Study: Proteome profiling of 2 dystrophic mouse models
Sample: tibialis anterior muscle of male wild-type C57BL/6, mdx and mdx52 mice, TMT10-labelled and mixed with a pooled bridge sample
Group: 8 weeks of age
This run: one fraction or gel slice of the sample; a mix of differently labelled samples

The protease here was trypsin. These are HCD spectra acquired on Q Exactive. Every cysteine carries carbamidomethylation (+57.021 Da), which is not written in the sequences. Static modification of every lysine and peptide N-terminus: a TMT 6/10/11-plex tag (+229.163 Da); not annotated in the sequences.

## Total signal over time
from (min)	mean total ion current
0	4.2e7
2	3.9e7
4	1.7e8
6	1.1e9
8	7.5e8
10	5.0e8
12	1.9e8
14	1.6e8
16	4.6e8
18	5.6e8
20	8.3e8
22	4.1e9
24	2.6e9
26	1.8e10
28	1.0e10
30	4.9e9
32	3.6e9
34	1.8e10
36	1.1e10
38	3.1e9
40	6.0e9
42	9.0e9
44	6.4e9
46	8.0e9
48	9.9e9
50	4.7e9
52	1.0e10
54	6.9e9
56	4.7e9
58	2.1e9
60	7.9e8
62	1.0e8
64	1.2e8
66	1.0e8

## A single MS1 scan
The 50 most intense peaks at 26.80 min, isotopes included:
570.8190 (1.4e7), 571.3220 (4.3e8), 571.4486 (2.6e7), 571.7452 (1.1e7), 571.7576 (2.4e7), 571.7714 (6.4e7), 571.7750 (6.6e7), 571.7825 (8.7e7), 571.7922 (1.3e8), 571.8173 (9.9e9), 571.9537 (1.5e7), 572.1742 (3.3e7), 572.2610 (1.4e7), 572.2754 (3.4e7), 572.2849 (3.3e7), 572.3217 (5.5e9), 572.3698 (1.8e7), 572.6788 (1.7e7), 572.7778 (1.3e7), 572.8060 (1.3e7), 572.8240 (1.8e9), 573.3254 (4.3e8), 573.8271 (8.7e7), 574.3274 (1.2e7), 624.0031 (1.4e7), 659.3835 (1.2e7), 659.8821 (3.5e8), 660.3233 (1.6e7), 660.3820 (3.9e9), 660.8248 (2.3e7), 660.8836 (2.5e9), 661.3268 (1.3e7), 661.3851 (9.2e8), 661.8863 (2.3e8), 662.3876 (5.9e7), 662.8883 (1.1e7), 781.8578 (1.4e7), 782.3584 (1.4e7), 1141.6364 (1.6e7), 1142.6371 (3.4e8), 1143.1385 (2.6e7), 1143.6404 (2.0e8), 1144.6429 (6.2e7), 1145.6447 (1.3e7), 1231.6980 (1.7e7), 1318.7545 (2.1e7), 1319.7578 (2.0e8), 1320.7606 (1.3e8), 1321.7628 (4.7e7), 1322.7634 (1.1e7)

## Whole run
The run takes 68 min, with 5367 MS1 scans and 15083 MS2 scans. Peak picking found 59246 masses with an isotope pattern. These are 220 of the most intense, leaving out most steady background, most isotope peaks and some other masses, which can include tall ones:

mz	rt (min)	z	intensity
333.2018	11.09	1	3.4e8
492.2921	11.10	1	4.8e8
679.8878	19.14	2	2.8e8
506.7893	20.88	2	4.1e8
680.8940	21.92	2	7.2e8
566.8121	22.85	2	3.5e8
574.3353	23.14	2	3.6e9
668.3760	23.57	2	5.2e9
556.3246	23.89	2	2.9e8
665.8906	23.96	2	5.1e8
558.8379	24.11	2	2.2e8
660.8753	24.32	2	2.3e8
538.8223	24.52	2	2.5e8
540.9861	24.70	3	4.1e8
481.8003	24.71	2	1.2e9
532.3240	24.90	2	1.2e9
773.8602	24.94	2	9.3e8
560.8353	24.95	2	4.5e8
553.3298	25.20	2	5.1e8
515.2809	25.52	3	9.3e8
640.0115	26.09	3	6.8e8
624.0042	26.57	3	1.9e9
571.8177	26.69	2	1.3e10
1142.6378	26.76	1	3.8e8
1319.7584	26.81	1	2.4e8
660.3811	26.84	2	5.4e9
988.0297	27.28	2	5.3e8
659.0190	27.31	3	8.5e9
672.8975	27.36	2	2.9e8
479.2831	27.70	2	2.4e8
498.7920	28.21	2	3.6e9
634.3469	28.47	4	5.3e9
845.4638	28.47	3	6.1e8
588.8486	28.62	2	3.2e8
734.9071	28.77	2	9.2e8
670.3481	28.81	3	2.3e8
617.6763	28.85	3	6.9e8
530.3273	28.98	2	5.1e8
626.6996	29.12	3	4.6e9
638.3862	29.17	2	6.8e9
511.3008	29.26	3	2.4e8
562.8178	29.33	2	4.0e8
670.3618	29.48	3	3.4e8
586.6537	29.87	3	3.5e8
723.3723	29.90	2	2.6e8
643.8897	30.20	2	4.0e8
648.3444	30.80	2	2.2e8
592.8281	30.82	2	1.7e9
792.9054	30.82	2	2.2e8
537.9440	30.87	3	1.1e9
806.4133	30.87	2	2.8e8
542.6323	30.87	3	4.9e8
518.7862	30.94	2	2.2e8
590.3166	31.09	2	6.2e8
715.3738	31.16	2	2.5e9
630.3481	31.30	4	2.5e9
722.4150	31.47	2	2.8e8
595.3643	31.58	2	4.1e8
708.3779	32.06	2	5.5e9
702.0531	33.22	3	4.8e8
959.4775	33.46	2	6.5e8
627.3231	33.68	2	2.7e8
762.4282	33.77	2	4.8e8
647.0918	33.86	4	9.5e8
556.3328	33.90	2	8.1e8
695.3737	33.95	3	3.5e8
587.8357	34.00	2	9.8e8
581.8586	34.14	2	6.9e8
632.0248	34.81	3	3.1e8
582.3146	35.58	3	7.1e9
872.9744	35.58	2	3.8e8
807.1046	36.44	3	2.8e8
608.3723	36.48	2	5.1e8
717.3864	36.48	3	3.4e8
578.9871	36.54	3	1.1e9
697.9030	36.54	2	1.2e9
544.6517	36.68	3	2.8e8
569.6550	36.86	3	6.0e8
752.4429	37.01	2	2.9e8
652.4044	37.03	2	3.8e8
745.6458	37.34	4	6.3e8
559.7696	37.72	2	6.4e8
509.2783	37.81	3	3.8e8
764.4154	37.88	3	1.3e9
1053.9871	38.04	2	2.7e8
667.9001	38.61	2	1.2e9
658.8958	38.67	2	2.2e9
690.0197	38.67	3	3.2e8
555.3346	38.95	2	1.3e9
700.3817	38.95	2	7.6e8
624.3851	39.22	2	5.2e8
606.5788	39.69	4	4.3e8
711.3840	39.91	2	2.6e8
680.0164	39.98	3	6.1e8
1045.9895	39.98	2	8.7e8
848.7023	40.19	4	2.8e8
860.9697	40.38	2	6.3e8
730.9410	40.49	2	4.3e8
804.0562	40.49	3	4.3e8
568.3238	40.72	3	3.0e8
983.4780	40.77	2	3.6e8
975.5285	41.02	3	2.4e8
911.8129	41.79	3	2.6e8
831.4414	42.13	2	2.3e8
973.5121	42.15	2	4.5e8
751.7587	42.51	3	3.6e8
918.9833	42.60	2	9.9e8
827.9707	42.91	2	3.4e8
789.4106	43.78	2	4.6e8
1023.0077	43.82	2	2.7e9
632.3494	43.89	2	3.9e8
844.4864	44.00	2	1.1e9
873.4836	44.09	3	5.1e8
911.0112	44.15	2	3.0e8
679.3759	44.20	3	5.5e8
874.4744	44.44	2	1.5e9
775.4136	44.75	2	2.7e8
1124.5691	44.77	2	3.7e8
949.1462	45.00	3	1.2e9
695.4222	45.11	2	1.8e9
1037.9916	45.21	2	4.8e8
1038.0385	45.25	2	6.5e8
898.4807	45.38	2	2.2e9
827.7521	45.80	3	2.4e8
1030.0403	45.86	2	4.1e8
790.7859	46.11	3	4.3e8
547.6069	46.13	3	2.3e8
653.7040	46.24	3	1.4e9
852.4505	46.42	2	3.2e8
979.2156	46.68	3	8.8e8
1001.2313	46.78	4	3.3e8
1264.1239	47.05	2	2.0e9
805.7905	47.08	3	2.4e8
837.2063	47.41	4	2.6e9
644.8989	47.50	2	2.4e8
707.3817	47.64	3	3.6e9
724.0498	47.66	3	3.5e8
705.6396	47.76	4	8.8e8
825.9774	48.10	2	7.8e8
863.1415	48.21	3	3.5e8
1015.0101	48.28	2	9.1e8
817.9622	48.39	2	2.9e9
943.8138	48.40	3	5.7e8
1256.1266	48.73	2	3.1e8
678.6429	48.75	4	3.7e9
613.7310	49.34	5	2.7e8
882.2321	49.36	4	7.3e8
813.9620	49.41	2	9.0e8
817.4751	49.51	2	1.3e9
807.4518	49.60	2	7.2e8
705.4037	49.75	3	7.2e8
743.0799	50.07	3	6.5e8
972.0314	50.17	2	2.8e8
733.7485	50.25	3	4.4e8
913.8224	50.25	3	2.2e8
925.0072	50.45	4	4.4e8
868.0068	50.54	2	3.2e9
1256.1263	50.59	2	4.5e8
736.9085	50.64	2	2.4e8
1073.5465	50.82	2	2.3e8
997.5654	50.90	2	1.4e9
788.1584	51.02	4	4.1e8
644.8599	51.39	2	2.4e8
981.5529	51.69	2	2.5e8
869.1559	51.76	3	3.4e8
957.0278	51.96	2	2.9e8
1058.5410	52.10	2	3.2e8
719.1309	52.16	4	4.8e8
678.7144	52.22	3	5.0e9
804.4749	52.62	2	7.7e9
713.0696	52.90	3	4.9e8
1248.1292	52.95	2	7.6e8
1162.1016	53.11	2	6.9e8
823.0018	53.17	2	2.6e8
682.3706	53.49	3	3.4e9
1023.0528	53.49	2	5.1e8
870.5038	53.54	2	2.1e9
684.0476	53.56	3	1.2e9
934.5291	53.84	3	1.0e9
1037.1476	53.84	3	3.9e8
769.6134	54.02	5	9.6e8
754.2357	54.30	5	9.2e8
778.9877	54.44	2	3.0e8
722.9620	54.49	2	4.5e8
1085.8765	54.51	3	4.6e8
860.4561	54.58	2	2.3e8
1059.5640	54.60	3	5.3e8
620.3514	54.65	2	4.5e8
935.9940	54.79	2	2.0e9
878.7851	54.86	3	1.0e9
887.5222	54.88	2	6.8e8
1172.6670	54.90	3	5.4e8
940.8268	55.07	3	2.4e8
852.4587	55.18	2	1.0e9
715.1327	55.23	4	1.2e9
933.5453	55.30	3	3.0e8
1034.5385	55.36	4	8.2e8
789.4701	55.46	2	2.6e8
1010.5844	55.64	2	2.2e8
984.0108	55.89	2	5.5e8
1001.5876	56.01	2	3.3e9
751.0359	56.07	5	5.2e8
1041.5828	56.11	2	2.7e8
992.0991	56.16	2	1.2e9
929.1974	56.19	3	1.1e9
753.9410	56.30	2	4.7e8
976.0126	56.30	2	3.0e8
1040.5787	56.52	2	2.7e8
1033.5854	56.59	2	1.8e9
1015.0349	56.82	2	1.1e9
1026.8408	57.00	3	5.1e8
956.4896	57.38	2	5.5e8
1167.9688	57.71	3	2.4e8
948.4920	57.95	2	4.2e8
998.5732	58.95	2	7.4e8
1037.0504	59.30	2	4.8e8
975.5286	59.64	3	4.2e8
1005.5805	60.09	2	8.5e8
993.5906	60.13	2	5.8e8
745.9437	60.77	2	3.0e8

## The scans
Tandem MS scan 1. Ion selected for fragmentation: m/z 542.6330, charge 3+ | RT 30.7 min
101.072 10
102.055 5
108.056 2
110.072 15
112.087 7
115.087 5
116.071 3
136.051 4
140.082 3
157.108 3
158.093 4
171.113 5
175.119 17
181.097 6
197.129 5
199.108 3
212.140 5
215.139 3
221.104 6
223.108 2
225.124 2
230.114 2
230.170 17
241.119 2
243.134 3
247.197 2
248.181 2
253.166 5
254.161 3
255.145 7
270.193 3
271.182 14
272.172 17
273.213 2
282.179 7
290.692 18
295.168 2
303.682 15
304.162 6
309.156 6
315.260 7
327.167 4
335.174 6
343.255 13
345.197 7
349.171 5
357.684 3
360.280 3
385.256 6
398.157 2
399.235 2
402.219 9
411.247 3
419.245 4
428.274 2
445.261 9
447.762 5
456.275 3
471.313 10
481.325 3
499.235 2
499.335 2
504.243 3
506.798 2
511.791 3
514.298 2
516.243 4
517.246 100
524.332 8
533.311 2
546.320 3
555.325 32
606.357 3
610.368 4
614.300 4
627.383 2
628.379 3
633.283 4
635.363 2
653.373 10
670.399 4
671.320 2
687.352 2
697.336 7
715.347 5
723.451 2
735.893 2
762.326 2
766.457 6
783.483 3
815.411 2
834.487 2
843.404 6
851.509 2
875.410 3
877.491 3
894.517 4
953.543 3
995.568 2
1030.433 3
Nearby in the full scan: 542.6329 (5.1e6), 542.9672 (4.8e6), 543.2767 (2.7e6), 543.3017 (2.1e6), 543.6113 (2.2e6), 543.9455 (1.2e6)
Putative peptide: DGDPTQIELRPR (prob. 99%)
From: Voltage-dependent L-type calcium channel subunit alpha-1S (Cacna1s, Q02789)
Peak assignments: 101.072 -> imm. Q | 102.055 -> imm. E | 112.087 -> imm. R-NH3 | 157.108 -> y1-H2O | 158.093 -> y1-NH3 | 171.113 -> int(PT-CO) | 175.119 -> y1 | 181.097 -> int(PT-H2O) | 199.108 -> int(PT) | 215.139 -> int(IE-CO) | 225.124 -> int(IE-H2O) | 230.114 -> int(TQ) | 230.170 -> tag ion | 243.134 -> int(IE) | 254.161 -> y2-H2O | 255.145 -> y2-NH3 | 270.193 -> int(LR) | 271.182 -> y4++ | 272.172 -> y2 | 309.156 -> int(PTQ-H2O) | 327.167 -> int(PTQ) | 345.197 -> b1 | 399.235 -> int(ELR) | 402.219 -> b2 | 411.247 -> y3-NH3 | 428.274 -> y3 | 447.762 -> y7-NH3++ | 456.275 -> y7++ | 499.235 -> b3-H2O | 506.798 -> y8++ | 517.246 -> b3 | 524.332 -> y4-NH3 | 546.320 -> y9-H2O++ | 555.325 -> y9++ | 614.300 -> b4 | 653.373 -> y5-NH3 | 670.399 -> y5 | 687.352 -> a5 | 697.336 -> b5-H2O | 715.347 -> b5 | 766.457 -> y6-NH3 | 783.483 -> y6 | 815.411 -> a6 | 843.404 -> b6 | 894.517 -> y7-NH3 | 995.568 -> y8-NH3

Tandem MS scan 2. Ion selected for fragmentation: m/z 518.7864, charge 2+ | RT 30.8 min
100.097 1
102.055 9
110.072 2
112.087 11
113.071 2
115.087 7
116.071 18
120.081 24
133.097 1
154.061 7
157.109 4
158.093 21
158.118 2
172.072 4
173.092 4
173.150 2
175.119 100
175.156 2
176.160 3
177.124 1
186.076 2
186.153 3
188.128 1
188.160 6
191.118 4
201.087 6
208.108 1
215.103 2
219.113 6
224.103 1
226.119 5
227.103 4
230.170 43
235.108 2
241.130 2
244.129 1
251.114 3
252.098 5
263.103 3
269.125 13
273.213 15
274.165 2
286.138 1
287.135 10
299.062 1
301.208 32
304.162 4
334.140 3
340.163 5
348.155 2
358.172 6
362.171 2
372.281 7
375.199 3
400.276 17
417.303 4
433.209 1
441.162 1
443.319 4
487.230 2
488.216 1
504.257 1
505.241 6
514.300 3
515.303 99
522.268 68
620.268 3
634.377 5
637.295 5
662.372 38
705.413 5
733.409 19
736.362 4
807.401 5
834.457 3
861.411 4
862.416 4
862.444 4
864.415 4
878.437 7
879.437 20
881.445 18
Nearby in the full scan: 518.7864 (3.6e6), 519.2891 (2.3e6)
Putative peptide: AVDFAER (prob. 99%)
From: Large ribosomal subunit protein uL2 (Rpl8, P62918)
Peak assignments: 102.055 -> imm. E | 112.087 -> imm. R-NH3 | 120.081 -> imm. F | 157.109 -> y1-H2O | 158.093 -> y1-NH3 | 173.092 -> int(AE-CO) | 175.119 -> y1 | 191.118 -> int(FA-CO) | 201.087 -> int(AE) | 215.103 -> int(VD) | 219.113 -> int(FA) | 230.170 -> tag ion | 235.108 -> int(DF-CO) | 263.103 -> int(DF) | 273.213 -> a1 | 287.135 -> y2-NH3 | 301.208 -> b1 | 304.162 -> y2 | 334.140 -> int(DFA) | 348.155 -> int(FAE) | 358.172 -> y3-NH3 | 362.171 -> int(VDF) | 372.281 -> a2 | 375.199 -> y3 | 400.276 -> b2 | 433.209 -> int(VDFA) | 504.257 -> y4-H2O | 505.241 -> y4-NH3 | 515.303 -> b3 | 522.268 -> y4 | 620.268 -> y5-NH3 | 634.377 -> a4 | 637.295 -> y5 | 662.372 -> b4 | 705.413 -> a5 | 733.409 -> b5 | 736.362 -> y6 | 834.457 -> a6 | 862.444 -> b6

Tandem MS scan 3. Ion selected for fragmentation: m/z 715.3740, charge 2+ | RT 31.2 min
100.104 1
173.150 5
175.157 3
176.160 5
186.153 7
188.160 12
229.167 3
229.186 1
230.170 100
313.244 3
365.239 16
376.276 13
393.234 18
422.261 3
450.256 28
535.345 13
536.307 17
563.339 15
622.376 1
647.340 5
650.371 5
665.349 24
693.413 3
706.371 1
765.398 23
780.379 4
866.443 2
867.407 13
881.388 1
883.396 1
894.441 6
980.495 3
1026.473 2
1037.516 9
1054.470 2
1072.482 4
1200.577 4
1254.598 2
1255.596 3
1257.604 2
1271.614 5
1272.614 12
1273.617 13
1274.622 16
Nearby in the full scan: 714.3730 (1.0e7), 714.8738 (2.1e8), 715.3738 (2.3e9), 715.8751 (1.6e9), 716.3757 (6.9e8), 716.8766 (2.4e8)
Putative peptide: YGISDECK (prob. 99%)
From: Titin (Ttn, A2ASS6)
Peak assignments: 230.170 -> tag ion | 365.239 -> a1 | 376.276 -> y1 | 393.234 -> b1 | 422.261 -> a2 | 450.256 -> b2 | 535.345 -> a3 | 536.307 -> y2 | 563.339 -> b3 | 622.376 -> a4 | 647.340 -> y3-H2O | 650.371 -> b4 | 665.349 -> y3 | 706.371 -> precursor-H2O++ | 765.398 -> b5 | 780.379 -> y4 | 866.443 -> a6 | 867.407 -> y5 | 894.441 -> b6 | 980.495 -> y6 | 1026.473 -> a7 | 1037.516 -> y7 | 1054.470 -> b7

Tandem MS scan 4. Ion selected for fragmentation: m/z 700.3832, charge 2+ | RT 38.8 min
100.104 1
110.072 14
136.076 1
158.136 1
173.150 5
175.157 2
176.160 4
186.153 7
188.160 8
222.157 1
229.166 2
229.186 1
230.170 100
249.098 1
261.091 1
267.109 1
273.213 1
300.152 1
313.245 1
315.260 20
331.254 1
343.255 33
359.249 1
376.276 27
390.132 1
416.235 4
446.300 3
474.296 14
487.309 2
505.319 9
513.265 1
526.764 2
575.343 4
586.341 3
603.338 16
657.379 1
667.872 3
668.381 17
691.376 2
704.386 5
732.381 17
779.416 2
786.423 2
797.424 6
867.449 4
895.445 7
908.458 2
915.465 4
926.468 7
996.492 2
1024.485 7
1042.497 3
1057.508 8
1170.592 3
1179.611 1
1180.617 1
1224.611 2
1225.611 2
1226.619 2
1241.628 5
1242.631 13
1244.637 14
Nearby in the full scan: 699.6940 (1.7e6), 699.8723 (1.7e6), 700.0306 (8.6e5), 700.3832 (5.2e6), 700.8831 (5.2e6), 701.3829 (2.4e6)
Putative peptide: LMEEYEK (prob. 99%)
From: Alpha-actinin-3 (Actn3, O88990)
Peak assignments: 136.076 -> imm. Y | 230.170 -> tag ion | 261.091 -> int(ME) | 315.260 -> a1 | 343.255 -> b1 | 359.249 -> y1-NH3 | 376.276 -> y1 | 390.132 -> int(MEE) | 446.300 -> a2 | 474.296 -> b2 | 487.309 -> y2-H2O | 505.319 -> y2 | 575.343 -> a3 | 603.338 -> b3 | 668.381 -> y3 | 691.376 -> precursor-H2O++ | 704.386 -> a4 | 732.381 -> b4 | 779.416 -> y4-H2O | 797.424 -> y4 | 867.449 -> a5 | 895.445 -> b5 | 908.458 -> y5-H2O | 926.468 -> y5 | 996.492 -> a6 | 1024.485 -> b6 | 1057.508 -> y6

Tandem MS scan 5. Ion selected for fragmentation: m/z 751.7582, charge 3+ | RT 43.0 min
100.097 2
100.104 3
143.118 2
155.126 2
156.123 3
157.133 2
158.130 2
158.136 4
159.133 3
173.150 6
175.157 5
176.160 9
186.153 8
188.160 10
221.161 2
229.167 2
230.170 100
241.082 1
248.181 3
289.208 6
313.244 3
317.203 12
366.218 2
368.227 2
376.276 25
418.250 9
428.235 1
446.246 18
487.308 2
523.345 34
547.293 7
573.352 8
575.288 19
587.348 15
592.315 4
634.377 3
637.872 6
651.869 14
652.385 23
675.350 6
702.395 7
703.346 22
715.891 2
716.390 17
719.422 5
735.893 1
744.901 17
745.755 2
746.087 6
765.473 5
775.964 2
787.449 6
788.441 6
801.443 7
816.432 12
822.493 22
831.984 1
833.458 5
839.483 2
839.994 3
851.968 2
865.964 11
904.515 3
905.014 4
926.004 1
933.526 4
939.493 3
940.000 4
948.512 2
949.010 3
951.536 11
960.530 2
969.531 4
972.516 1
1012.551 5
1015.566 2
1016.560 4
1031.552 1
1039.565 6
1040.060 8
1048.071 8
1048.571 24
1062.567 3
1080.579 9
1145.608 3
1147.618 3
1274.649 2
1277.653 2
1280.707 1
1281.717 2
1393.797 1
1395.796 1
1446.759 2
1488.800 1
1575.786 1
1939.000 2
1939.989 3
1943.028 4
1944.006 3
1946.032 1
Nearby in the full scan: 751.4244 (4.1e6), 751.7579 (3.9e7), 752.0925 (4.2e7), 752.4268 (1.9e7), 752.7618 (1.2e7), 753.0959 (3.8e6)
Putative peptide: SEEQLKEEGIEFK (prob. 99%)
From: Dihydrolipoyl dehydrogenase, mitochondrial (Dld, O08749)
Peak assignments: 230.170 -> tag ion | 289.208 -> a1 | 317.203 -> b1 | 376.276 -> y1 | 418.250 -> a2 | 428.235 -> b2-H2O | 446.246 -> b2 | 487.308 -> int(KE) | 523.345 -> y2 | 547.293 -> a3 | 575.288 -> b3 | 587.348 -> b6++ | 634.377 -> y3-H2O | 651.869 -> b7++ | 652.385 -> y3 | 675.350 -> a4 | 703.346 -> b4 | 716.390 -> b8++ | 719.422 -> y8++ | 735.893 -> b9-H2O++ | 744.901 -> b9++ | 745.755 -> precursor-H2O+++ | 746.087 -> precursor-NH3+++ | 765.473 -> y4 | 775.964 -> y9++ | 788.441 -> a5 | 801.443 -> b10++ | 816.432 -> b5 | 822.493 -> y5 | 839.994 -> y10++ | 865.964 -> b11++ | 904.515 -> y11++ | 905.014 -> y11++ M+1 | 933.526 -> y6-H2O | 939.493 -> b12++ | 940.000 -> b12++ M+1 | 951.536 -> y6 | 960.530 -> y12-NH3++ | 1062.567 -> y7-H2O | 1080.579 -> y7 | 1488.800 -> b9

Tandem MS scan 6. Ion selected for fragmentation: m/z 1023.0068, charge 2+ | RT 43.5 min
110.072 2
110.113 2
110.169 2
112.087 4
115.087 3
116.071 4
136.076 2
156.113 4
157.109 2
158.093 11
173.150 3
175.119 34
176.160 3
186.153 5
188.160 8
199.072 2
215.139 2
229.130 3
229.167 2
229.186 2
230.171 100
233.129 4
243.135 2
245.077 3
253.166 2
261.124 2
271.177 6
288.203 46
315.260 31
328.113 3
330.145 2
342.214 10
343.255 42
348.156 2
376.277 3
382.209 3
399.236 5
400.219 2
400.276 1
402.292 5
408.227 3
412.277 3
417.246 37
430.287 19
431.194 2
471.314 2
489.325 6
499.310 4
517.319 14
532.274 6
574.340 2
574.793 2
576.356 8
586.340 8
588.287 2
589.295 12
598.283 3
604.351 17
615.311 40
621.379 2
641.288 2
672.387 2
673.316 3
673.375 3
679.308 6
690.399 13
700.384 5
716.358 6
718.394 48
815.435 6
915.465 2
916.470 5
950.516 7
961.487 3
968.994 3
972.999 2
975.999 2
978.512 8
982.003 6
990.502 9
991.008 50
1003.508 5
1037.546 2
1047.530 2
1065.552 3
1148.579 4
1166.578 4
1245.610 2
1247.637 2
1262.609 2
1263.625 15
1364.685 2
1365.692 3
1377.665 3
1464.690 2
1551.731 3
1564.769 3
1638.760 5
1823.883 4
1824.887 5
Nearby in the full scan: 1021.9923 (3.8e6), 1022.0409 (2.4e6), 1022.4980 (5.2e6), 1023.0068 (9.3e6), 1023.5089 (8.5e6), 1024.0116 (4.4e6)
Putative peptide: ISSSNPYSTVTM(+15.99)DELR (prob. 99%)
From: Alpha-actinin-2 (Actn2, Q9JI91)
Peak assignments: 112.087 -> imm. R-NH3 | 136.076 -> imm. Y | 157.109 -> y1-H2O | 158.093 -> y1-NH3 | 175.119 -> y1 | 215.139 -> int(EL-CO) | 230.171 -> tag ion | 233.129 -> int(PY-CO) | 243.135 -> int(EL) | 245.077 -> int(DE) | 261.124 -> int(PY) | 271.177 -> y2-NH3 | 288.203 -> y2 | 315.260 -> a1 | 330.145 -> int(PYS-H2O) | 343.255 -> b1 | 348.156 -> int(PYS) | 399.236 -> y3-H2O | 400.219 -> y3-NH3 | 402.292 -> a2 | 412.277 -> b2-H2O | 417.246 -> y3 | 430.287 -> b2 | 489.325 -> a3 | 499.310 -> b3-H2O | 517.319 -> b3 | 532.274 -> y4 | 576.356 -> a4 | 586.340 -> b4-H2O | 604.351 -> b4 | 615.311 -> y5-CH4SO | 679.308 -> y5 | 690.399 -> a5 | 700.384 -> b5-H2O | 716.358 -> y6-CH4SO | 718.394 -> b5 | 916.470 -> y8-CH4SO | 950.516 -> a7 | 961.487 -> b7-NH3 | 978.512 -> b7 | 991.008 -> precursor-CH4SO++ | 1003.508 -> y9-CH4SO | 1037.546 -> a8 | 1047.530 -> b8-H2O | 1065.552 -> b8 | 1148.579 -> b9-H2O | 1166.578 -> y10-CH4SO | 1247.637 -> b10-H2O | 1263.625 -> y11-CH4SO | 1377.665 -> y12-CH4SO | 1464.690 -> y13-CH4SO | 1551.731 -> y14-CH4SO | 1564.769 -> b13-CH4SO | 1638.760 -> y15-CH4SO

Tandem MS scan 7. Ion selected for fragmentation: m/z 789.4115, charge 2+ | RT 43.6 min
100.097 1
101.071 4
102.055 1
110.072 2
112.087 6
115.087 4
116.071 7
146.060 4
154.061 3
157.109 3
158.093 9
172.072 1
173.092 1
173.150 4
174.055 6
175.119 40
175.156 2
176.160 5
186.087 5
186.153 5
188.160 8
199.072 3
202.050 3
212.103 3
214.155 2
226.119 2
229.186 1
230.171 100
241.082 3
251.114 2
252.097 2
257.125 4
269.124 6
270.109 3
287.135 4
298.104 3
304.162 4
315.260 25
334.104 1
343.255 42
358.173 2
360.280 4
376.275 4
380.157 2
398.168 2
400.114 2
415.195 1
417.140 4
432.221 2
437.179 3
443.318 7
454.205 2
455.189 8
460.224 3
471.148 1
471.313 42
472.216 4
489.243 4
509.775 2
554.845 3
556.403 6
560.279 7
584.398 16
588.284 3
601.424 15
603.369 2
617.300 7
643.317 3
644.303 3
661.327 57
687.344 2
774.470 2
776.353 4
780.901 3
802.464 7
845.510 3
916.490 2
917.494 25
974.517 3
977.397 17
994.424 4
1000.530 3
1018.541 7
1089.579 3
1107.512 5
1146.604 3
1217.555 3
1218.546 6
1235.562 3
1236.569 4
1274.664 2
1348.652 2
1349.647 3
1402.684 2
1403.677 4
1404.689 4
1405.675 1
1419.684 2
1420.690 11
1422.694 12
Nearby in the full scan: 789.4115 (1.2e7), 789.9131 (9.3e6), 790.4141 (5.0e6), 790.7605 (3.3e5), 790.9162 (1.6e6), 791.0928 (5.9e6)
Putative peptide: LQIW(+31.99)DTAGQER (prob. 80%) or another sequence or form (prob. 20%)
From: Ras-related protein Rab-10 (Rab10, P61027) (or a close relative), if the peptide is right
Peak assignments: 101.071 -> imm. Q | 102.055 -> imm. E | 112.087 -> imm. R-NH3 | 157.109 -> y1-H2O | 158.093 -> y1-NH3 | 173.092 -> int(TA) | 175.119 -> y1 | 186.087 -> int(GQ) | 230.171 -> tag ion | 257.125 -> int(AGQ) | 287.135 -> y2-NH3 | 304.162 -> y2 | 315.260 -> a1 | 334.104 -> int(W(+31.99)D) | 343.255 -> b1 | 358.173 -> int(TAGQ) | 415.195 -> y3-NH3 | 432.221 -> y3 | 443.318 -> a2 | 471.313 -> b2 | 472.216 -> y4-NH3 | 489.243 -> y4 | 556.403 -> a3 | 560.279 -> y5 | 584.398 -> b3 | 643.317 -> y6-H2O | 644.303 -> y6-NH3 | 661.327 -> y6 | 774.470 -> a4 | 776.353 -> y7 | 780.901 -> precursor-NH3++ | 802.464 -> b4 | 917.494 -> b5 | 977.397 -> y8-NH3 | 994.424 -> y8 | 1000.530 -> b6-H2O | 1018.541 -> b6 | 1089.579 -> b7 | 1107.512 -> y9 | 1146.604 -> b8 | 1217.555 -> y10-H2O | 1218.546 -> y10-NH3 | 1235.562 -> y10 | 1236.569 -> y10 M+1 | 1274.664 -> b9

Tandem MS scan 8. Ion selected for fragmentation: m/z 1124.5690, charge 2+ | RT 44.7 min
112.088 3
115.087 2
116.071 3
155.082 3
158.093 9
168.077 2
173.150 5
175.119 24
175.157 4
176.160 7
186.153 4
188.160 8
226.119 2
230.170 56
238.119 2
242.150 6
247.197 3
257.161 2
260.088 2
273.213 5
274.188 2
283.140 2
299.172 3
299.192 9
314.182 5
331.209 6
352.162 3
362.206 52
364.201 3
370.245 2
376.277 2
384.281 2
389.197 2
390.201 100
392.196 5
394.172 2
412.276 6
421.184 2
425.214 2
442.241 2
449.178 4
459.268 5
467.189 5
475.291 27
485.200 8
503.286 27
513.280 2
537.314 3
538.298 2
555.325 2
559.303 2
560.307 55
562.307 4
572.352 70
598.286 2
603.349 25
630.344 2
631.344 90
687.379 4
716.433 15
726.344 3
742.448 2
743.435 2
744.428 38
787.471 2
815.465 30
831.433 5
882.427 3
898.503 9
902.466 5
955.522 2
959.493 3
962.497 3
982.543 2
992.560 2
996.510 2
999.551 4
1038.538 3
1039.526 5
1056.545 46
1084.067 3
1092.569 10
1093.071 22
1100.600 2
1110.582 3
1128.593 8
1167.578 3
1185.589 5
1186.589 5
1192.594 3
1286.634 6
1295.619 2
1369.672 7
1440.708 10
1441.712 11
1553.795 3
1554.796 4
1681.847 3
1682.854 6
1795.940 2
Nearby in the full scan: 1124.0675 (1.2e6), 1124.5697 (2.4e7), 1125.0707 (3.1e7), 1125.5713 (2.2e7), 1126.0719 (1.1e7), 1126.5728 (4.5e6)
Putative peptide: CIGAIAM(+15.99)TEPGAGSDLQGVR (prob. 99%)
From: Long-chain specific acyl-CoA dehydrogenase, mitochondrial (Acadl, P51174)
Peak assignments: 112.088 -> imm. R-NH3 | 155.082 -> int(PG) | 158.093 -> y1-NH3 | 175.119 -> y1 | 226.119 -> int(PGA) | 230.170 -> tag ion | 242.150 -> int(LQ) | 257.161 -> y2-NH3 | 260.088 -> int(GSD) | 274.188 -> y2 | 283.140 -> int(PGAG) | 299.172 -> int(LQG) | 314.182 -> y3-NH3 | 331.209 -> y3 | 362.206 -> a1 | 390.201 -> b1 | 442.241 -> y4-NH3 | 459.268 -> y4 | 475.291 -> a2 | 485.200 -> int(PGAGSD) | 503.286 -> b2 | 555.325 -> y5-NH3 | 560.307 -> b3 | 572.352 -> y5 | 603.349 -> a4 | 631.344 -> b4 | 687.379 -> y6 | 716.433 -> a5 | 744.428 -> b5 | 787.471 -> a6 | 815.465 -> b6 | 831.433 -> y8 | 898.503 -> b7-CH4SO | 902.466 -> y9 | 959.493 -> y10 | 962.497 -> b7 | 999.551 -> b8-CH4SO | 1038.538 -> y11-H2O | 1039.526 -> y11-NH3 | 1056.545 -> y11 | 1092.569 -> precursor-CH4SO++ | 1093.071 -> precursor-CH4SO++ M+1 | 1128.593 -> b9-CH4SO | 1167.578 -> y12-H2O | 1185.589 -> y12 | 1186.589 -> y12 M+1 | 1192.594 -> b9 | 1286.634 -> y13 | 1369.672 -> y14-CH4SO | 1440.708 -> y15-CH4SO | 1441.712 -> y15-CH4SO M+1 | 1553.795 -> y16-CH4SO | 1554.796 -> y16-CH4SO M+1 | 1681.847 -> y18-CH4SO | 1682.854 -> y18-CH4SO M+1

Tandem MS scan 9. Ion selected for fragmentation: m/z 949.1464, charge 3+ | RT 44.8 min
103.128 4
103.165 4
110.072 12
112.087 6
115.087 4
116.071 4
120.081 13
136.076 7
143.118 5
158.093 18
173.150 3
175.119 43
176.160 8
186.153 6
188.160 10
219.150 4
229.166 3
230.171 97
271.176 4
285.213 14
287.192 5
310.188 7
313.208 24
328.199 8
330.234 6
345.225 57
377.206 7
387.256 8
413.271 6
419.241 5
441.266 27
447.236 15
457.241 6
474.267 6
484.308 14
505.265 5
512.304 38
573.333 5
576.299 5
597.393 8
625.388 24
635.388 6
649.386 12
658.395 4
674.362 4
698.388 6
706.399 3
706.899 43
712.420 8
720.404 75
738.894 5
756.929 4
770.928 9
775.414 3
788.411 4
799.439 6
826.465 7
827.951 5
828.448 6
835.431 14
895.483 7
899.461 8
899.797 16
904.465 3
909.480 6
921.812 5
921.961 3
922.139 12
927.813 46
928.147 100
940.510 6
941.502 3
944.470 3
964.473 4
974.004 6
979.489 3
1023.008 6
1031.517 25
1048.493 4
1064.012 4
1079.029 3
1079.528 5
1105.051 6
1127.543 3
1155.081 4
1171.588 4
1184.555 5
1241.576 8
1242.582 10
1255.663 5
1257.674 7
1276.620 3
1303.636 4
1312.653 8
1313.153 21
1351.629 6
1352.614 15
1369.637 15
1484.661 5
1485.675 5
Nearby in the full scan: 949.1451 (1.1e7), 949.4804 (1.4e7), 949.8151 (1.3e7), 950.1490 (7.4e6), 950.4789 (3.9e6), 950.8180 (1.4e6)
Putative peptide: M(+15.99)QAISNNKDQGGYEDFVEGLR (prob. 99%)
From: Myosin light chain 1/3, skeletal muscle isoform (Myl1, P05977)
Peak assignments: 112.087 -> imm. R-NH3 | 120.081 -> imm. F | 136.076 -> imm. Y | 158.093 -> y1-NH3 | 175.119 -> y1 | 230.171 -> tag ion | 271.176 -> y2-NH3 | 328.199 -> y3-NH3 | 345.225 -> y3 | 377.206 -> b1 | 441.266 -> b2-CH4SO | 457.241 -> y4-NH3 | 474.267 -> y4 | 505.265 -> b2 | 512.304 -> b3-CH4SO | 573.333 -> y5 | 576.299 -> b3 | 625.388 -> b4-CH4SO | 712.420 -> b5-CH4SO | 720.404 -> y6 | 738.894 -> b9++ | 826.465 -> b6-CH4SO | 835.431 -> y7 | 927.813 -> precursor-CH4SO+++ | 928.147 -> precursor-CH4SO+++ M+1 | 940.510 -> b7-CH4SO | 964.473 -> y8 | 1079.029 -> y17++ | 1079.528 -> y17++ M+1 | 1127.543 -> y9 | 1184.555 -> y10 | 1241.576 -> y11 | 1242.582 -> b18-NH3++ | 1351.629 -> y12-H2O | 1352.614 -> y12-NH3 | 1369.637 -> y12 | 1484.661 -> y13 | 1485.675 -> y13 M+1

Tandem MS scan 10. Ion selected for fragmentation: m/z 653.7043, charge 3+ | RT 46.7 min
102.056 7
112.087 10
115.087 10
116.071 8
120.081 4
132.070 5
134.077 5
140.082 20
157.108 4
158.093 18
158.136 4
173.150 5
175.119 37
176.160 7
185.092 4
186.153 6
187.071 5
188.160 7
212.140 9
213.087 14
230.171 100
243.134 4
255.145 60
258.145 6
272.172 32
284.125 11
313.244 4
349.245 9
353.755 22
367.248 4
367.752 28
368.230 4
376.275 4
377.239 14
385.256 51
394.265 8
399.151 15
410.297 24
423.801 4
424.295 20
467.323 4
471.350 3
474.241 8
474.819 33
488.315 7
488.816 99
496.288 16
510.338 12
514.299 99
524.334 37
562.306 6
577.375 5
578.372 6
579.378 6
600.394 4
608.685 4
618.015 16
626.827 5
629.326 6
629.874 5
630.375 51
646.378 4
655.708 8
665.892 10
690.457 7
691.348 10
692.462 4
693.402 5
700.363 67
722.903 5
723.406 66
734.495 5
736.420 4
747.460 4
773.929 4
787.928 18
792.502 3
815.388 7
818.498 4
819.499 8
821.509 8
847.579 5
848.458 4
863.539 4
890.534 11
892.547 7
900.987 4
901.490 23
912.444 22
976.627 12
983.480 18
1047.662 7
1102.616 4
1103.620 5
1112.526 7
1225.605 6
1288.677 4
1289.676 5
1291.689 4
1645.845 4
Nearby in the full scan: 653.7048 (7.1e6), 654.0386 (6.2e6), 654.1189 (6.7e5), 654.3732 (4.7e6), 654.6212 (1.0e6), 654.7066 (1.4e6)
Putative peptide: FKLEAPDADELPR (prob. 99%)
From: Aconitate hydratase, mitochondrial (Aco2, Q99KI0)
Peak assignments: 102.056 -> imm. E | 112.087 -> imm. R-NH3 | 120.081 -> imm. F | 157.108 -> y1-H2O | 158.093 -> y1-NH3 | 175.119 -> y1 | 185.092 -> int(PD-CO) | 187.071 -> int(DA) | 213.087 -> int(PD) | 230.171 -> tag ion | 243.134 -> int(LE) | 255.145 -> y2-NH3 | 272.172 -> y2 | 284.125 -> int(APD) | 349.245 -> a1 | 367.248 -> y3-H2O | 367.752 -> b2++ | 368.230 -> y3-NH3 | 377.239 -> b1 | 385.256 -> y3 | 399.151 -> int(PDAD) | 424.295 -> b3++ | 471.350 -> int(KL) | 488.816 -> b4++ | 496.288 -> y4-H2O | 514.299 -> y4 | 524.334 -> b5++ | 600.394 -> int(KLE) | 629.326 -> y5 | 630.375 -> b7++ | 665.892 -> b8++ | 700.363 -> y6 | 723.406 -> b9++ | 734.495 -> b2 | 787.928 -> b10++ | 815.388 -> y7 | 847.579 -> b3 | 912.444 -> y8 | 976.627 -> b4 | 983.480 -> y9 | 1047.662 -> b5 | 1112.526 -> y10 | 1225.605 -> y11

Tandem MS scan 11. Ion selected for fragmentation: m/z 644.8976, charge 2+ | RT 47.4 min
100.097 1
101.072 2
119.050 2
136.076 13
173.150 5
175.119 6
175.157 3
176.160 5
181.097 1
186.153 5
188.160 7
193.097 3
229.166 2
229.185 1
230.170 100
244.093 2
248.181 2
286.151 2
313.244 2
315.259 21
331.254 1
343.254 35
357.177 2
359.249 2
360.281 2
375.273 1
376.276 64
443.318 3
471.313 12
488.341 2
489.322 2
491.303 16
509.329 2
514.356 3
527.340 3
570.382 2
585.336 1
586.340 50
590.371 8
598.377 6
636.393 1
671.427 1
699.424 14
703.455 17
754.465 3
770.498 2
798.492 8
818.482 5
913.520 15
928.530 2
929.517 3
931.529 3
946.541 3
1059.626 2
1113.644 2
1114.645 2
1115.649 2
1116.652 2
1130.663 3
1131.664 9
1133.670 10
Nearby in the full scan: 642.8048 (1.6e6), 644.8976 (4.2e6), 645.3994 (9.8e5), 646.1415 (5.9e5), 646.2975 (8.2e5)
Putative peptide: LQDLVDK (prob. 99%)
From: Myosin-4 (Myh4, Q5SX39) (or a close relative)
Peak assignments: 101.072 -> imm. Q | 230.170 -> tag ion | 244.093 -> int(QD) | 315.259 -> a1 | 343.254 -> b1 | 357.177 -> int(QDL) | 359.249 -> y1-NH3 | 376.276 -> y1 | 443.318 -> a2 | 471.313 -> b2 | 491.303 -> y2 | 586.340 -> b3 | 590.371 -> y3 | 671.427 -> a4 | 699.424 -> b4 | 703.455 -> y4 | 770.498 -> a5 | 798.492 -> b5 | 818.482 -> y5 | 913.520 -> b6 | 928.530 -> y6-H2O | 929.517 -> y6-NH3 | 946.541 -> y6

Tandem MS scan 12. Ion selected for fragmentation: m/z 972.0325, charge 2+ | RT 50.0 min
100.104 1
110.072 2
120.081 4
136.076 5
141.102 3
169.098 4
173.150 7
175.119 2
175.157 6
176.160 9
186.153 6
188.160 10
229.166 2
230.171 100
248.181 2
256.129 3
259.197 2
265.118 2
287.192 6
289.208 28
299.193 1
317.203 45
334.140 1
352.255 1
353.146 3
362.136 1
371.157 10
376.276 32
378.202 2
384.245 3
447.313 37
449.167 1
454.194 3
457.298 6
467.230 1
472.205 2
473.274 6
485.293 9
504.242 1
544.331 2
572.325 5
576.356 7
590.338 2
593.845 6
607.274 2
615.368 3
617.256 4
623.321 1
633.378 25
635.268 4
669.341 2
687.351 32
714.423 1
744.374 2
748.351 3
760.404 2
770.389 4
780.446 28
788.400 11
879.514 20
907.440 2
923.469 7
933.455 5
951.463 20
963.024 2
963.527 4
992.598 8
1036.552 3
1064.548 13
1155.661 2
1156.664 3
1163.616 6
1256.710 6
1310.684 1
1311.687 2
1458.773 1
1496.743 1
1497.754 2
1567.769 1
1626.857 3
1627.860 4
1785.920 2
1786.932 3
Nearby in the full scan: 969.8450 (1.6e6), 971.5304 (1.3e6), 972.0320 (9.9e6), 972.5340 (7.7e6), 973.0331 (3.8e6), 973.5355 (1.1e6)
Putative peptide: SPASDTYIVFGEAK (prob. 99%)
From: Nascent polypeptide-associated complex subunit alpha, muscle-specific form (Naca, P70670)
Peak assignments: 120.081 -> imm. F | 136.076 -> imm. Y | 141.102 -> int(PA-CO) | 169.098 -> int(PA) | 230.171 -> tag ion | 256.129 -> int(PAS) | 265.118 -> int(TY) | 289.208 -> a1 | 317.203 -> b1 | 334.140 -> int(FGE) | 371.157 -> int(PASD) | 376.276 -> y1 | 378.202 -> int(TYI) | 447.313 -> y2 | 457.298 -> a3 | 472.205 -> int(PASDT) | 485.293 -> b3 | 544.331 -> a4 | 572.325 -> b4 | 576.356 -> y3 | 615.368 -> y4-H2O | 633.378 -> y4 | 635.268 -> int(PASDTY) | 669.341 -> b5-H2O | 687.351 -> b5 | 760.404 -> a6 | 770.389 -> b6-H2O | 780.446 -> y5 | 788.400 -> b6 | 879.514 -> y6 | 923.469 -> a7 | 933.455 -> b7-H2O | 951.463 -> b7 | 963.024 -> precursor-H2O++ | 963.527 -> precursor-NH3++ | 992.598 -> y7 | 1036.552 -> a8 | 1064.548 -> b8 | 1155.661 -> y8 | 1156.664 -> y8 M+1 | 1163.616 -> b9 | 1256.710 -> y9 | 1310.684 -> b10 | 1311.687 -> b10 M+1 | 1458.773 -> y11 | 1496.743 -> b12 | 1497.754 -> b12 M+1 | 1626.857 -> y13 | 1627.860 -> y13 M+1

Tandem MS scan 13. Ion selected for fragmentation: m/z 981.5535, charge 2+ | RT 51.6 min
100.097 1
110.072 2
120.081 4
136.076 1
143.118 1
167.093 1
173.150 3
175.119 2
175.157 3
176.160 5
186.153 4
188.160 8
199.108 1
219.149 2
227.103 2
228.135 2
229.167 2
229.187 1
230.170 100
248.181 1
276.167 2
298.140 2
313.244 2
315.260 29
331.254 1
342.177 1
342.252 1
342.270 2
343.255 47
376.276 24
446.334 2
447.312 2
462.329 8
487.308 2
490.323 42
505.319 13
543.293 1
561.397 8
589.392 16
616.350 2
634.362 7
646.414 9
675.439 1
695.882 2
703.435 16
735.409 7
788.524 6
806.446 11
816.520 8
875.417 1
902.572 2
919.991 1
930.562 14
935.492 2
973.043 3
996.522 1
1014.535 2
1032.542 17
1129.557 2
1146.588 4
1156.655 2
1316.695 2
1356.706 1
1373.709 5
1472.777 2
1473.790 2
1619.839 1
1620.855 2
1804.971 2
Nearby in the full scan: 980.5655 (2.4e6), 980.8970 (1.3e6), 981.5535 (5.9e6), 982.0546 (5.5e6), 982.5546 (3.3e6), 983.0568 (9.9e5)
Putative peptide: IFVGGLNPEATEEK (prob. 99%)
From: Heterogeneous nuclear ribonucleoprotein A/B (Hnrnpab, Q99020)
Peak assignments: 120.081 -> imm. F | 199.108 -> int(PE-CO) | 227.103 -> int(PE) | 228.135 -> int(LN) | 230.170 -> tag ion | 298.140 -> int(PEA) | 315.260 -> a1 | 342.177 -> int(GGLN) | 343.255 -> b1 | 376.276 -> y1 | 462.329 -> a2 | 487.308 -> y2-H2O | 490.323 -> b2 | 505.319 -> y2 | 561.397 -> a3 | 589.392 -> b3 | 616.350 -> y3-H2O | 634.362 -> y3 | 646.414 -> b4 | 675.439 -> a5 | 703.435 -> b5 | 735.409 -> y4 | 788.524 -> a6 | 806.446 -> y5 | 816.520 -> b6 | 902.572 -> a7 | 930.562 -> b7 | 935.492 -> y6 | 973.043 -> precursor-NH3++ | 1014.535 -> y7-H2O | 1032.542 -> y7 | 1129.557 -> y8-NH3 | 1146.588 -> y8 | 1156.655 -> b9 | 1316.695 -> y10 | 1373.709 -> y11 | 1472.777 -> y12 | 1473.790 -> y12 M+1 | 1619.839 -> y13 | 1620.855 -> y13 M+1

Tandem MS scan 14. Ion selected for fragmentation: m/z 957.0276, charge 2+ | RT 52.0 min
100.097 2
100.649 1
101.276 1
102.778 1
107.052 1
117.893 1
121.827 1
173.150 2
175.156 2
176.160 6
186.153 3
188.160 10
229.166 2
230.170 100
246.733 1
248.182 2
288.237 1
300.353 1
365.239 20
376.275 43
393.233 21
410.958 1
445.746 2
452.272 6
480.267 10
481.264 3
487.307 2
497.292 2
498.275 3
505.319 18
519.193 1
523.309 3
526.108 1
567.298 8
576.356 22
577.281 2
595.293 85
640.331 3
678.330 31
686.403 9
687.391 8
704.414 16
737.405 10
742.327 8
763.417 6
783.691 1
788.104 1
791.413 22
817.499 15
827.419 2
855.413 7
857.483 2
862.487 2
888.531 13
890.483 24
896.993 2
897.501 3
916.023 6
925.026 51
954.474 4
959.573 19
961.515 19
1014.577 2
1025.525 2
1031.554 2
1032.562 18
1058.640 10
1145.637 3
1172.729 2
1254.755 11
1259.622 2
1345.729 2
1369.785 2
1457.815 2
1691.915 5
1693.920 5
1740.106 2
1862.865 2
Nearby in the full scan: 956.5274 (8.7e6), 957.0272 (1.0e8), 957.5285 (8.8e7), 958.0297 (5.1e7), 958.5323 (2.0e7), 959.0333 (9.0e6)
Putative peptide: YSDM(+15.99)IVAAIQAEK (prob. 99%)
From: Histone H1.0 (H1-0, P10922)
Peak assignments: 230.170 -> tag ion | 365.239 -> a1 | 376.275 -> y1 | 393.233 -> b1 | 452.272 -> a2 | 480.267 -> b2 | 487.307 -> y2-H2O | 505.319 -> y2 | 567.298 -> a3 | 576.356 -> y3 | 577.281 -> b3-H2O | 595.293 -> b3 | 678.330 -> b4-CH4SO | 686.403 -> y4-H2O | 687.391 -> y4-NH3 | 704.414 -> y4 | 742.327 -> b4 | 791.413 -> b5-CH4SO | 817.499 -> y5 | 827.419 -> a5 | 855.413 -> b5 | 888.531 -> y6 | 890.483 -> b6-CH4SO | 925.026 -> precursor-CH4SO++ | 954.474 -> b6 | 959.573 -> y7 | 961.515 -> b7-CH4SO | 1025.525 -> b7 | 1032.562 -> b8-CH4SO | 1058.640 -> y8 | 1145.637 -> b9-CH4SO | 1254.755 -> y10-CH4SO | 1369.785 -> y11-CH4SO

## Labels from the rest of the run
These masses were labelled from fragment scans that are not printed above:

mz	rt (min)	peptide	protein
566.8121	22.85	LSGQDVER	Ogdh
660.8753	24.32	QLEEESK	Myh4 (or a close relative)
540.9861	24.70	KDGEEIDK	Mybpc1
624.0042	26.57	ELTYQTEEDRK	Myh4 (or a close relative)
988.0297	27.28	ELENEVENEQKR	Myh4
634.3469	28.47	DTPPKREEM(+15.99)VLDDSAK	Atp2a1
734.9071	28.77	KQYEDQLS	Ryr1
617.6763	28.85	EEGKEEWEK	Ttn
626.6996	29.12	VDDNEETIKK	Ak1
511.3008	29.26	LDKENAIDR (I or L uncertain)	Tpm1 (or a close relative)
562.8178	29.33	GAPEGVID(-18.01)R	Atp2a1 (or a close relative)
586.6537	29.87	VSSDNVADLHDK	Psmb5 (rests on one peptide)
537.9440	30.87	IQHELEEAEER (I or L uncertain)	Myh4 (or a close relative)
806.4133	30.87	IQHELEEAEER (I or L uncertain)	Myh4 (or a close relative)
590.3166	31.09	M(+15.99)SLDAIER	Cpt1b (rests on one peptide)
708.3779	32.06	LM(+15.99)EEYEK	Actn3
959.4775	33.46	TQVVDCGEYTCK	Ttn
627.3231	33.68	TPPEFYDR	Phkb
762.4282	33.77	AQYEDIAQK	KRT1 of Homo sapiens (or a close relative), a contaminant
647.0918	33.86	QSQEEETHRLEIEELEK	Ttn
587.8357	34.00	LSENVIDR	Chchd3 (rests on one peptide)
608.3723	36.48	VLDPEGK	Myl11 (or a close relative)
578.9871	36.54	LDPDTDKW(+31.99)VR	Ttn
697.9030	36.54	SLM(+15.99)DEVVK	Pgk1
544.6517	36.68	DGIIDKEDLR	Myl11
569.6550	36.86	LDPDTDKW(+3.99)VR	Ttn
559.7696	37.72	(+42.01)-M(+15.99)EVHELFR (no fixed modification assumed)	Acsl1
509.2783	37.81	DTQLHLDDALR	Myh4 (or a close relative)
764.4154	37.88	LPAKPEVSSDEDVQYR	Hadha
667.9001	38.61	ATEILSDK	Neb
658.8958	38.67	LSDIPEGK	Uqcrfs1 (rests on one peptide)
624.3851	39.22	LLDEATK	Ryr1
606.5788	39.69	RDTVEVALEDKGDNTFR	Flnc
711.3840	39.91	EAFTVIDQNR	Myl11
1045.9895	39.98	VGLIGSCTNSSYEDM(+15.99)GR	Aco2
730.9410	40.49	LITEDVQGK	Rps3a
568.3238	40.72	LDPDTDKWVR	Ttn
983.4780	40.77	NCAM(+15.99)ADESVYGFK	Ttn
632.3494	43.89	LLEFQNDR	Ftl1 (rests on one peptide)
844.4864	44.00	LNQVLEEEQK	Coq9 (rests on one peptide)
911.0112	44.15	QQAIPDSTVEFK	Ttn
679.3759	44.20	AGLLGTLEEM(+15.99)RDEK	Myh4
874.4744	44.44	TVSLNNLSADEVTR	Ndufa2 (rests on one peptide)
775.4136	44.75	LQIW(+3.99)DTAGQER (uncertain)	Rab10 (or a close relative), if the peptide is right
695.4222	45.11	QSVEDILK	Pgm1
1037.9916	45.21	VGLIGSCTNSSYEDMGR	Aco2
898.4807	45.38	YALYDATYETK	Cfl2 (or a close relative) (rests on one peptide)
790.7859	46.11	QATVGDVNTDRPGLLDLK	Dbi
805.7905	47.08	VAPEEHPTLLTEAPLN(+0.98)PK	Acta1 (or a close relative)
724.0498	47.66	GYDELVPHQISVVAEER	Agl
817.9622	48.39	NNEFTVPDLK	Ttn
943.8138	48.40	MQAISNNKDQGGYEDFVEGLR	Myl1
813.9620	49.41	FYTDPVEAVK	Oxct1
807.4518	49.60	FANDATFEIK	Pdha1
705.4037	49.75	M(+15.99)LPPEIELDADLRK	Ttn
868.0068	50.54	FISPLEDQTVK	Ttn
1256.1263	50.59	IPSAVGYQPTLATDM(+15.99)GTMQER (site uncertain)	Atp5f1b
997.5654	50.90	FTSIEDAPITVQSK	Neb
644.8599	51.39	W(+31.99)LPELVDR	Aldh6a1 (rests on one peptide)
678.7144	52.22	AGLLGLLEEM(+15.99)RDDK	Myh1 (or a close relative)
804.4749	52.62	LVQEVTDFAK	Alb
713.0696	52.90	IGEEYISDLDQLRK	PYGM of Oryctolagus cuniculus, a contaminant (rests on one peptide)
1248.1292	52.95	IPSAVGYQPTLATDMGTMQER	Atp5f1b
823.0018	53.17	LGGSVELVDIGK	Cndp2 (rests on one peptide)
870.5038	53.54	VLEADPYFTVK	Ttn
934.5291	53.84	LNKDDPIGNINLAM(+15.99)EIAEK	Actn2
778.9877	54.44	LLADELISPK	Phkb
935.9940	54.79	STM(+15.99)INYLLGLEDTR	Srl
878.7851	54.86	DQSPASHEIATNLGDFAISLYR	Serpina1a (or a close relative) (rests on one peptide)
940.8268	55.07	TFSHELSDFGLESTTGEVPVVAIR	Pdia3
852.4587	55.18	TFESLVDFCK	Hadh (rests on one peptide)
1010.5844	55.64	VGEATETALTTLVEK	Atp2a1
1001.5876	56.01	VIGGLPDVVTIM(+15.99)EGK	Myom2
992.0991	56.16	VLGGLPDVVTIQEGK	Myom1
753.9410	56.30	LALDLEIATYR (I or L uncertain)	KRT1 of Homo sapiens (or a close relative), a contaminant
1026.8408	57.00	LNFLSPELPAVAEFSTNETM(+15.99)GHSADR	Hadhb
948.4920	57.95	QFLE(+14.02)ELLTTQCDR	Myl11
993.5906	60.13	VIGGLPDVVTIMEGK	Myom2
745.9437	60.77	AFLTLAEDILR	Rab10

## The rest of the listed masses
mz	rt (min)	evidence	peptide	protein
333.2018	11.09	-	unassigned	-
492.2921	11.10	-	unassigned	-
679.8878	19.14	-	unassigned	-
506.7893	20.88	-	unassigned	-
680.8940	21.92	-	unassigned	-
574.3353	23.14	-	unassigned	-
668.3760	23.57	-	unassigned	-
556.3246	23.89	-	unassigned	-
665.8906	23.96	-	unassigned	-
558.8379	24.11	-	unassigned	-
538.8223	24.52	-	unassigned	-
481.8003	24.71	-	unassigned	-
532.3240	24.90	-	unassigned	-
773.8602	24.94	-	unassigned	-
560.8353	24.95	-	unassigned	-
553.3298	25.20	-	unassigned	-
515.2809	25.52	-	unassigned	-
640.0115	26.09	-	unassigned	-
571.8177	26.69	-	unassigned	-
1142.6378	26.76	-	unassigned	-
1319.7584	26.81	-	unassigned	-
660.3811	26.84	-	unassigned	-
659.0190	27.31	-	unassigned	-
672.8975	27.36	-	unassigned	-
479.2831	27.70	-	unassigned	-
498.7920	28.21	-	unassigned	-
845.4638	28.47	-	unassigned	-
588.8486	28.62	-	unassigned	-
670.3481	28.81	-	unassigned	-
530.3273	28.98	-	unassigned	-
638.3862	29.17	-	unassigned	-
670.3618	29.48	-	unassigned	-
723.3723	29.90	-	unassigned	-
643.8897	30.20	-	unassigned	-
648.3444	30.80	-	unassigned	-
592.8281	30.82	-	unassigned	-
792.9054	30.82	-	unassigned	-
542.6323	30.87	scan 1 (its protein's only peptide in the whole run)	DGDPTQIELRPR	Cacna1s (rests on one peptide)
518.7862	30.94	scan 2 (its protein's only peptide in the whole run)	AVDFAER	Rpl8 (rests on one peptide)
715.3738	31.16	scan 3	YGISDECK	Ttn
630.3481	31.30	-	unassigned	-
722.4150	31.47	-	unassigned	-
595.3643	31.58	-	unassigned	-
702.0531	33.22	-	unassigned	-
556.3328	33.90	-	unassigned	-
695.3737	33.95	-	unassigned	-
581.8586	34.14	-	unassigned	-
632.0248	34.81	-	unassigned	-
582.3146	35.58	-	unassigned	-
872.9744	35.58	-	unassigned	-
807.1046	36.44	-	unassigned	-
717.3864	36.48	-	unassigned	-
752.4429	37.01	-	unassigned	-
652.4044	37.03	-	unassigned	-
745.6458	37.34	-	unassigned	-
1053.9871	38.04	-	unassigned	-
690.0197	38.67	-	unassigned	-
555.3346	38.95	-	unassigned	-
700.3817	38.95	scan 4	LMEEYEK	Actn3
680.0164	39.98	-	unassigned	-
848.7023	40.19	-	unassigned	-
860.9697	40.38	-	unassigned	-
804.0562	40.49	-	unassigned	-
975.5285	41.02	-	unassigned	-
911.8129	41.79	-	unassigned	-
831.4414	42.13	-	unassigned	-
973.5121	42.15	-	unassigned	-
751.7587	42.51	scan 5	SEEQLKEEGIEFK	Dld
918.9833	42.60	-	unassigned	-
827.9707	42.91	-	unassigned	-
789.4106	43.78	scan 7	LQIW(+31.99)DTAGQER (uncertain)	Rab10 (or a close relative), if the peptide is right
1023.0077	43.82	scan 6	ISSSNPYSTVTM(+15.99)DELR	Actn2
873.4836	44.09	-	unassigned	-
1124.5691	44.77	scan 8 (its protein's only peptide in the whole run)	CIGAIAM(+15.99)TEPGAGSDLQGVR	Acadl (rests on one peptide)
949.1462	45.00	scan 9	M(+15.99)QAISNNKDQGGYEDFVEGLR	Myl1
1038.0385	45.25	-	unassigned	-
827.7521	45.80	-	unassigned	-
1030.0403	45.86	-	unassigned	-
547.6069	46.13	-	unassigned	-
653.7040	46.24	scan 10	FKLEAPDADELPR	Aco2
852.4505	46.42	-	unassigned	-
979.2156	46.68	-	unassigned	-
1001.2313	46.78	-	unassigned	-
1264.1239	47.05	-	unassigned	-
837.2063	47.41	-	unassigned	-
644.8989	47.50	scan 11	LQDLVDK	Myh4 (or a close relative)
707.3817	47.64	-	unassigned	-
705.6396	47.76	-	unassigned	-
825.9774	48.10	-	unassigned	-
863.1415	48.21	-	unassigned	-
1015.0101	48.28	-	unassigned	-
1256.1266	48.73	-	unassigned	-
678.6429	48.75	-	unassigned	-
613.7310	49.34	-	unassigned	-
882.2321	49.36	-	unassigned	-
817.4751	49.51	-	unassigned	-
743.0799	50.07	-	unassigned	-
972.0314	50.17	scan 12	SPASDTYIVFGEAK	Naca
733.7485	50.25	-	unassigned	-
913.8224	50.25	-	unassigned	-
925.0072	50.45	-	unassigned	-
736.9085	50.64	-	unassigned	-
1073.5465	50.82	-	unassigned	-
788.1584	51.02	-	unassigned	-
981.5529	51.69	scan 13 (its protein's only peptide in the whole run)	IFVGGLNPEATEEK	Hnrnpab (rests on one peptide)
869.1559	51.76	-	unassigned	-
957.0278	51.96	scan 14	YSDM(+15.99)IVAAIQAEK	H1-0
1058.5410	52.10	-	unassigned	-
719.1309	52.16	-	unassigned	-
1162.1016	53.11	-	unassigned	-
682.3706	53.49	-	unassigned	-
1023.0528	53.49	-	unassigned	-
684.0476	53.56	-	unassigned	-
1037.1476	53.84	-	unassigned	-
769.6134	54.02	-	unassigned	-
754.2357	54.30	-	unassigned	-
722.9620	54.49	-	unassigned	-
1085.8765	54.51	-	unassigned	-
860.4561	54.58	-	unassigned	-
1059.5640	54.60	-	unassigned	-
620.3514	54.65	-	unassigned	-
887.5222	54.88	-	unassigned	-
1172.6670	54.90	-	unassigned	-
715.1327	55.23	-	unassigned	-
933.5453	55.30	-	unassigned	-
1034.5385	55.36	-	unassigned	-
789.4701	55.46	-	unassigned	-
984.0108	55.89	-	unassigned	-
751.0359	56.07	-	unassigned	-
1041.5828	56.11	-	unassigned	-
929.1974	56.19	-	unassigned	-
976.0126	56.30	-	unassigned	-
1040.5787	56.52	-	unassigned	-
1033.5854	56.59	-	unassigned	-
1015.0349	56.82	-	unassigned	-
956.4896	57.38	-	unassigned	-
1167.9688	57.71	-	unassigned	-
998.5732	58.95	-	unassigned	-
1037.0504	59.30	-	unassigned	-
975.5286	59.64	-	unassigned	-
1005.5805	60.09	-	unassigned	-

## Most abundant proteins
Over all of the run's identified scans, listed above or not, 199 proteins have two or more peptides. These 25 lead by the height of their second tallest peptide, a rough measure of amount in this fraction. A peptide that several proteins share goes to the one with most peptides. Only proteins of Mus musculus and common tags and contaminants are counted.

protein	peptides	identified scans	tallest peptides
Myosin-1 (Myh1, Q5SX40)	28	71	6.7e9 5.6e9 5.0e9
Myosin-4 (Myh4, Q5SX39)	72	191	8.3e9 5.5e9 1.9e9
Titin (Ttn, A2ASS6)	152	213	3.2e9 2.9e9 2.5e9
Nebulin (Neb, A0A571BF58)	48	65	1.4e9 1.2e9 1.7e8
Alpha-actinin-2 (Actn2, Q9JI91)	11	19	2.7e9 1.0e9 2.5e7
Aconitate hydratase, mitochondrial (Aco2, Q99KI0)	10	15	1.4e9 8.7e8 1.8e8
Ryanodine receptor 1 (Ryr1, E9PZQ0)	12	17	9.2e8 5.2e8 8.8e7
Keratin, type II cytoskeletal 1 (KRT1, P04264, Homo sapiens), a common contaminant	4	4	4.8e8 4.7e8 3.7e6
Myosin regulatory light chain 11 (Myl11, P97457)	12	22	5.1e8 4.2e8 2.8e8
Sarcoplasmic/endoplasmic reticulum calcium ATPase 1 (Atp2a1, Q8R429)	17	68	5.3e9 4.0e8 2.2e8
Myosin light chain 1/3, skeletal muscle isoform (Myl1, P05977)	8	11	1.2e9 3.7e8 1.1e7
Actin, alpha skeletal muscle (Acta1, P68134)	11	17	2.0e9 3.4e8 2.4e8
Ras-related protein Rab-10 (Rab10, P61027)	3	9	4.6e8 3.0e8 3.5e6
Phosphorylase b kinase regulatory subunit beta (Phkb, Q7TSH2)	5	6	3.0e8 2.7e8 3.4e7
Tropomyosin alpha-1 chain (Tpm1, P58771)	11	19	2.4e8 2.1e8 1.4e8
Alpha-actinin-3 (Actn3, O88990)	13	20	5.5e9 1.9e8 1.8e7
Creatine kinase M-type (Ckm, P07310)	9	22	4.9e9 1.7e8 1.7e8
Beta-enolase (Eno3, P21550)	5	8	1.6e8 1.6e8 3.4e7
Long-chain-fatty-acid--CoA ligase 1 (Acsl1, P41216)	5	7	6.4e8 1.6e8 1.9e7
Myomesin 2 (Myom2, Q14BI5)	14	26	3.3e9 1.5e8 5.2e7
ATP synthase F(1) complex catalytic subunit beta, mitochondrial (Atp5f1b, P56480)	5	12	7.6e8 1.0e8 2.7e7
T-complex protein 1 subunit gamma (Cct3, P80318)	3	3	1.3e8 8.9e7 7.4e6
Transmembrane protein 43 (Tmem43, Q9DBS1)	2	3	8.7e7 8.6e7
Parvalbumin alpha (Pvalb, P32848)	3	3	1.3e8 7.6e7 1.9e7
Obscurin (Obscn, A2AAJ9)	7	10	2.1e9 7.2e7 2.7e6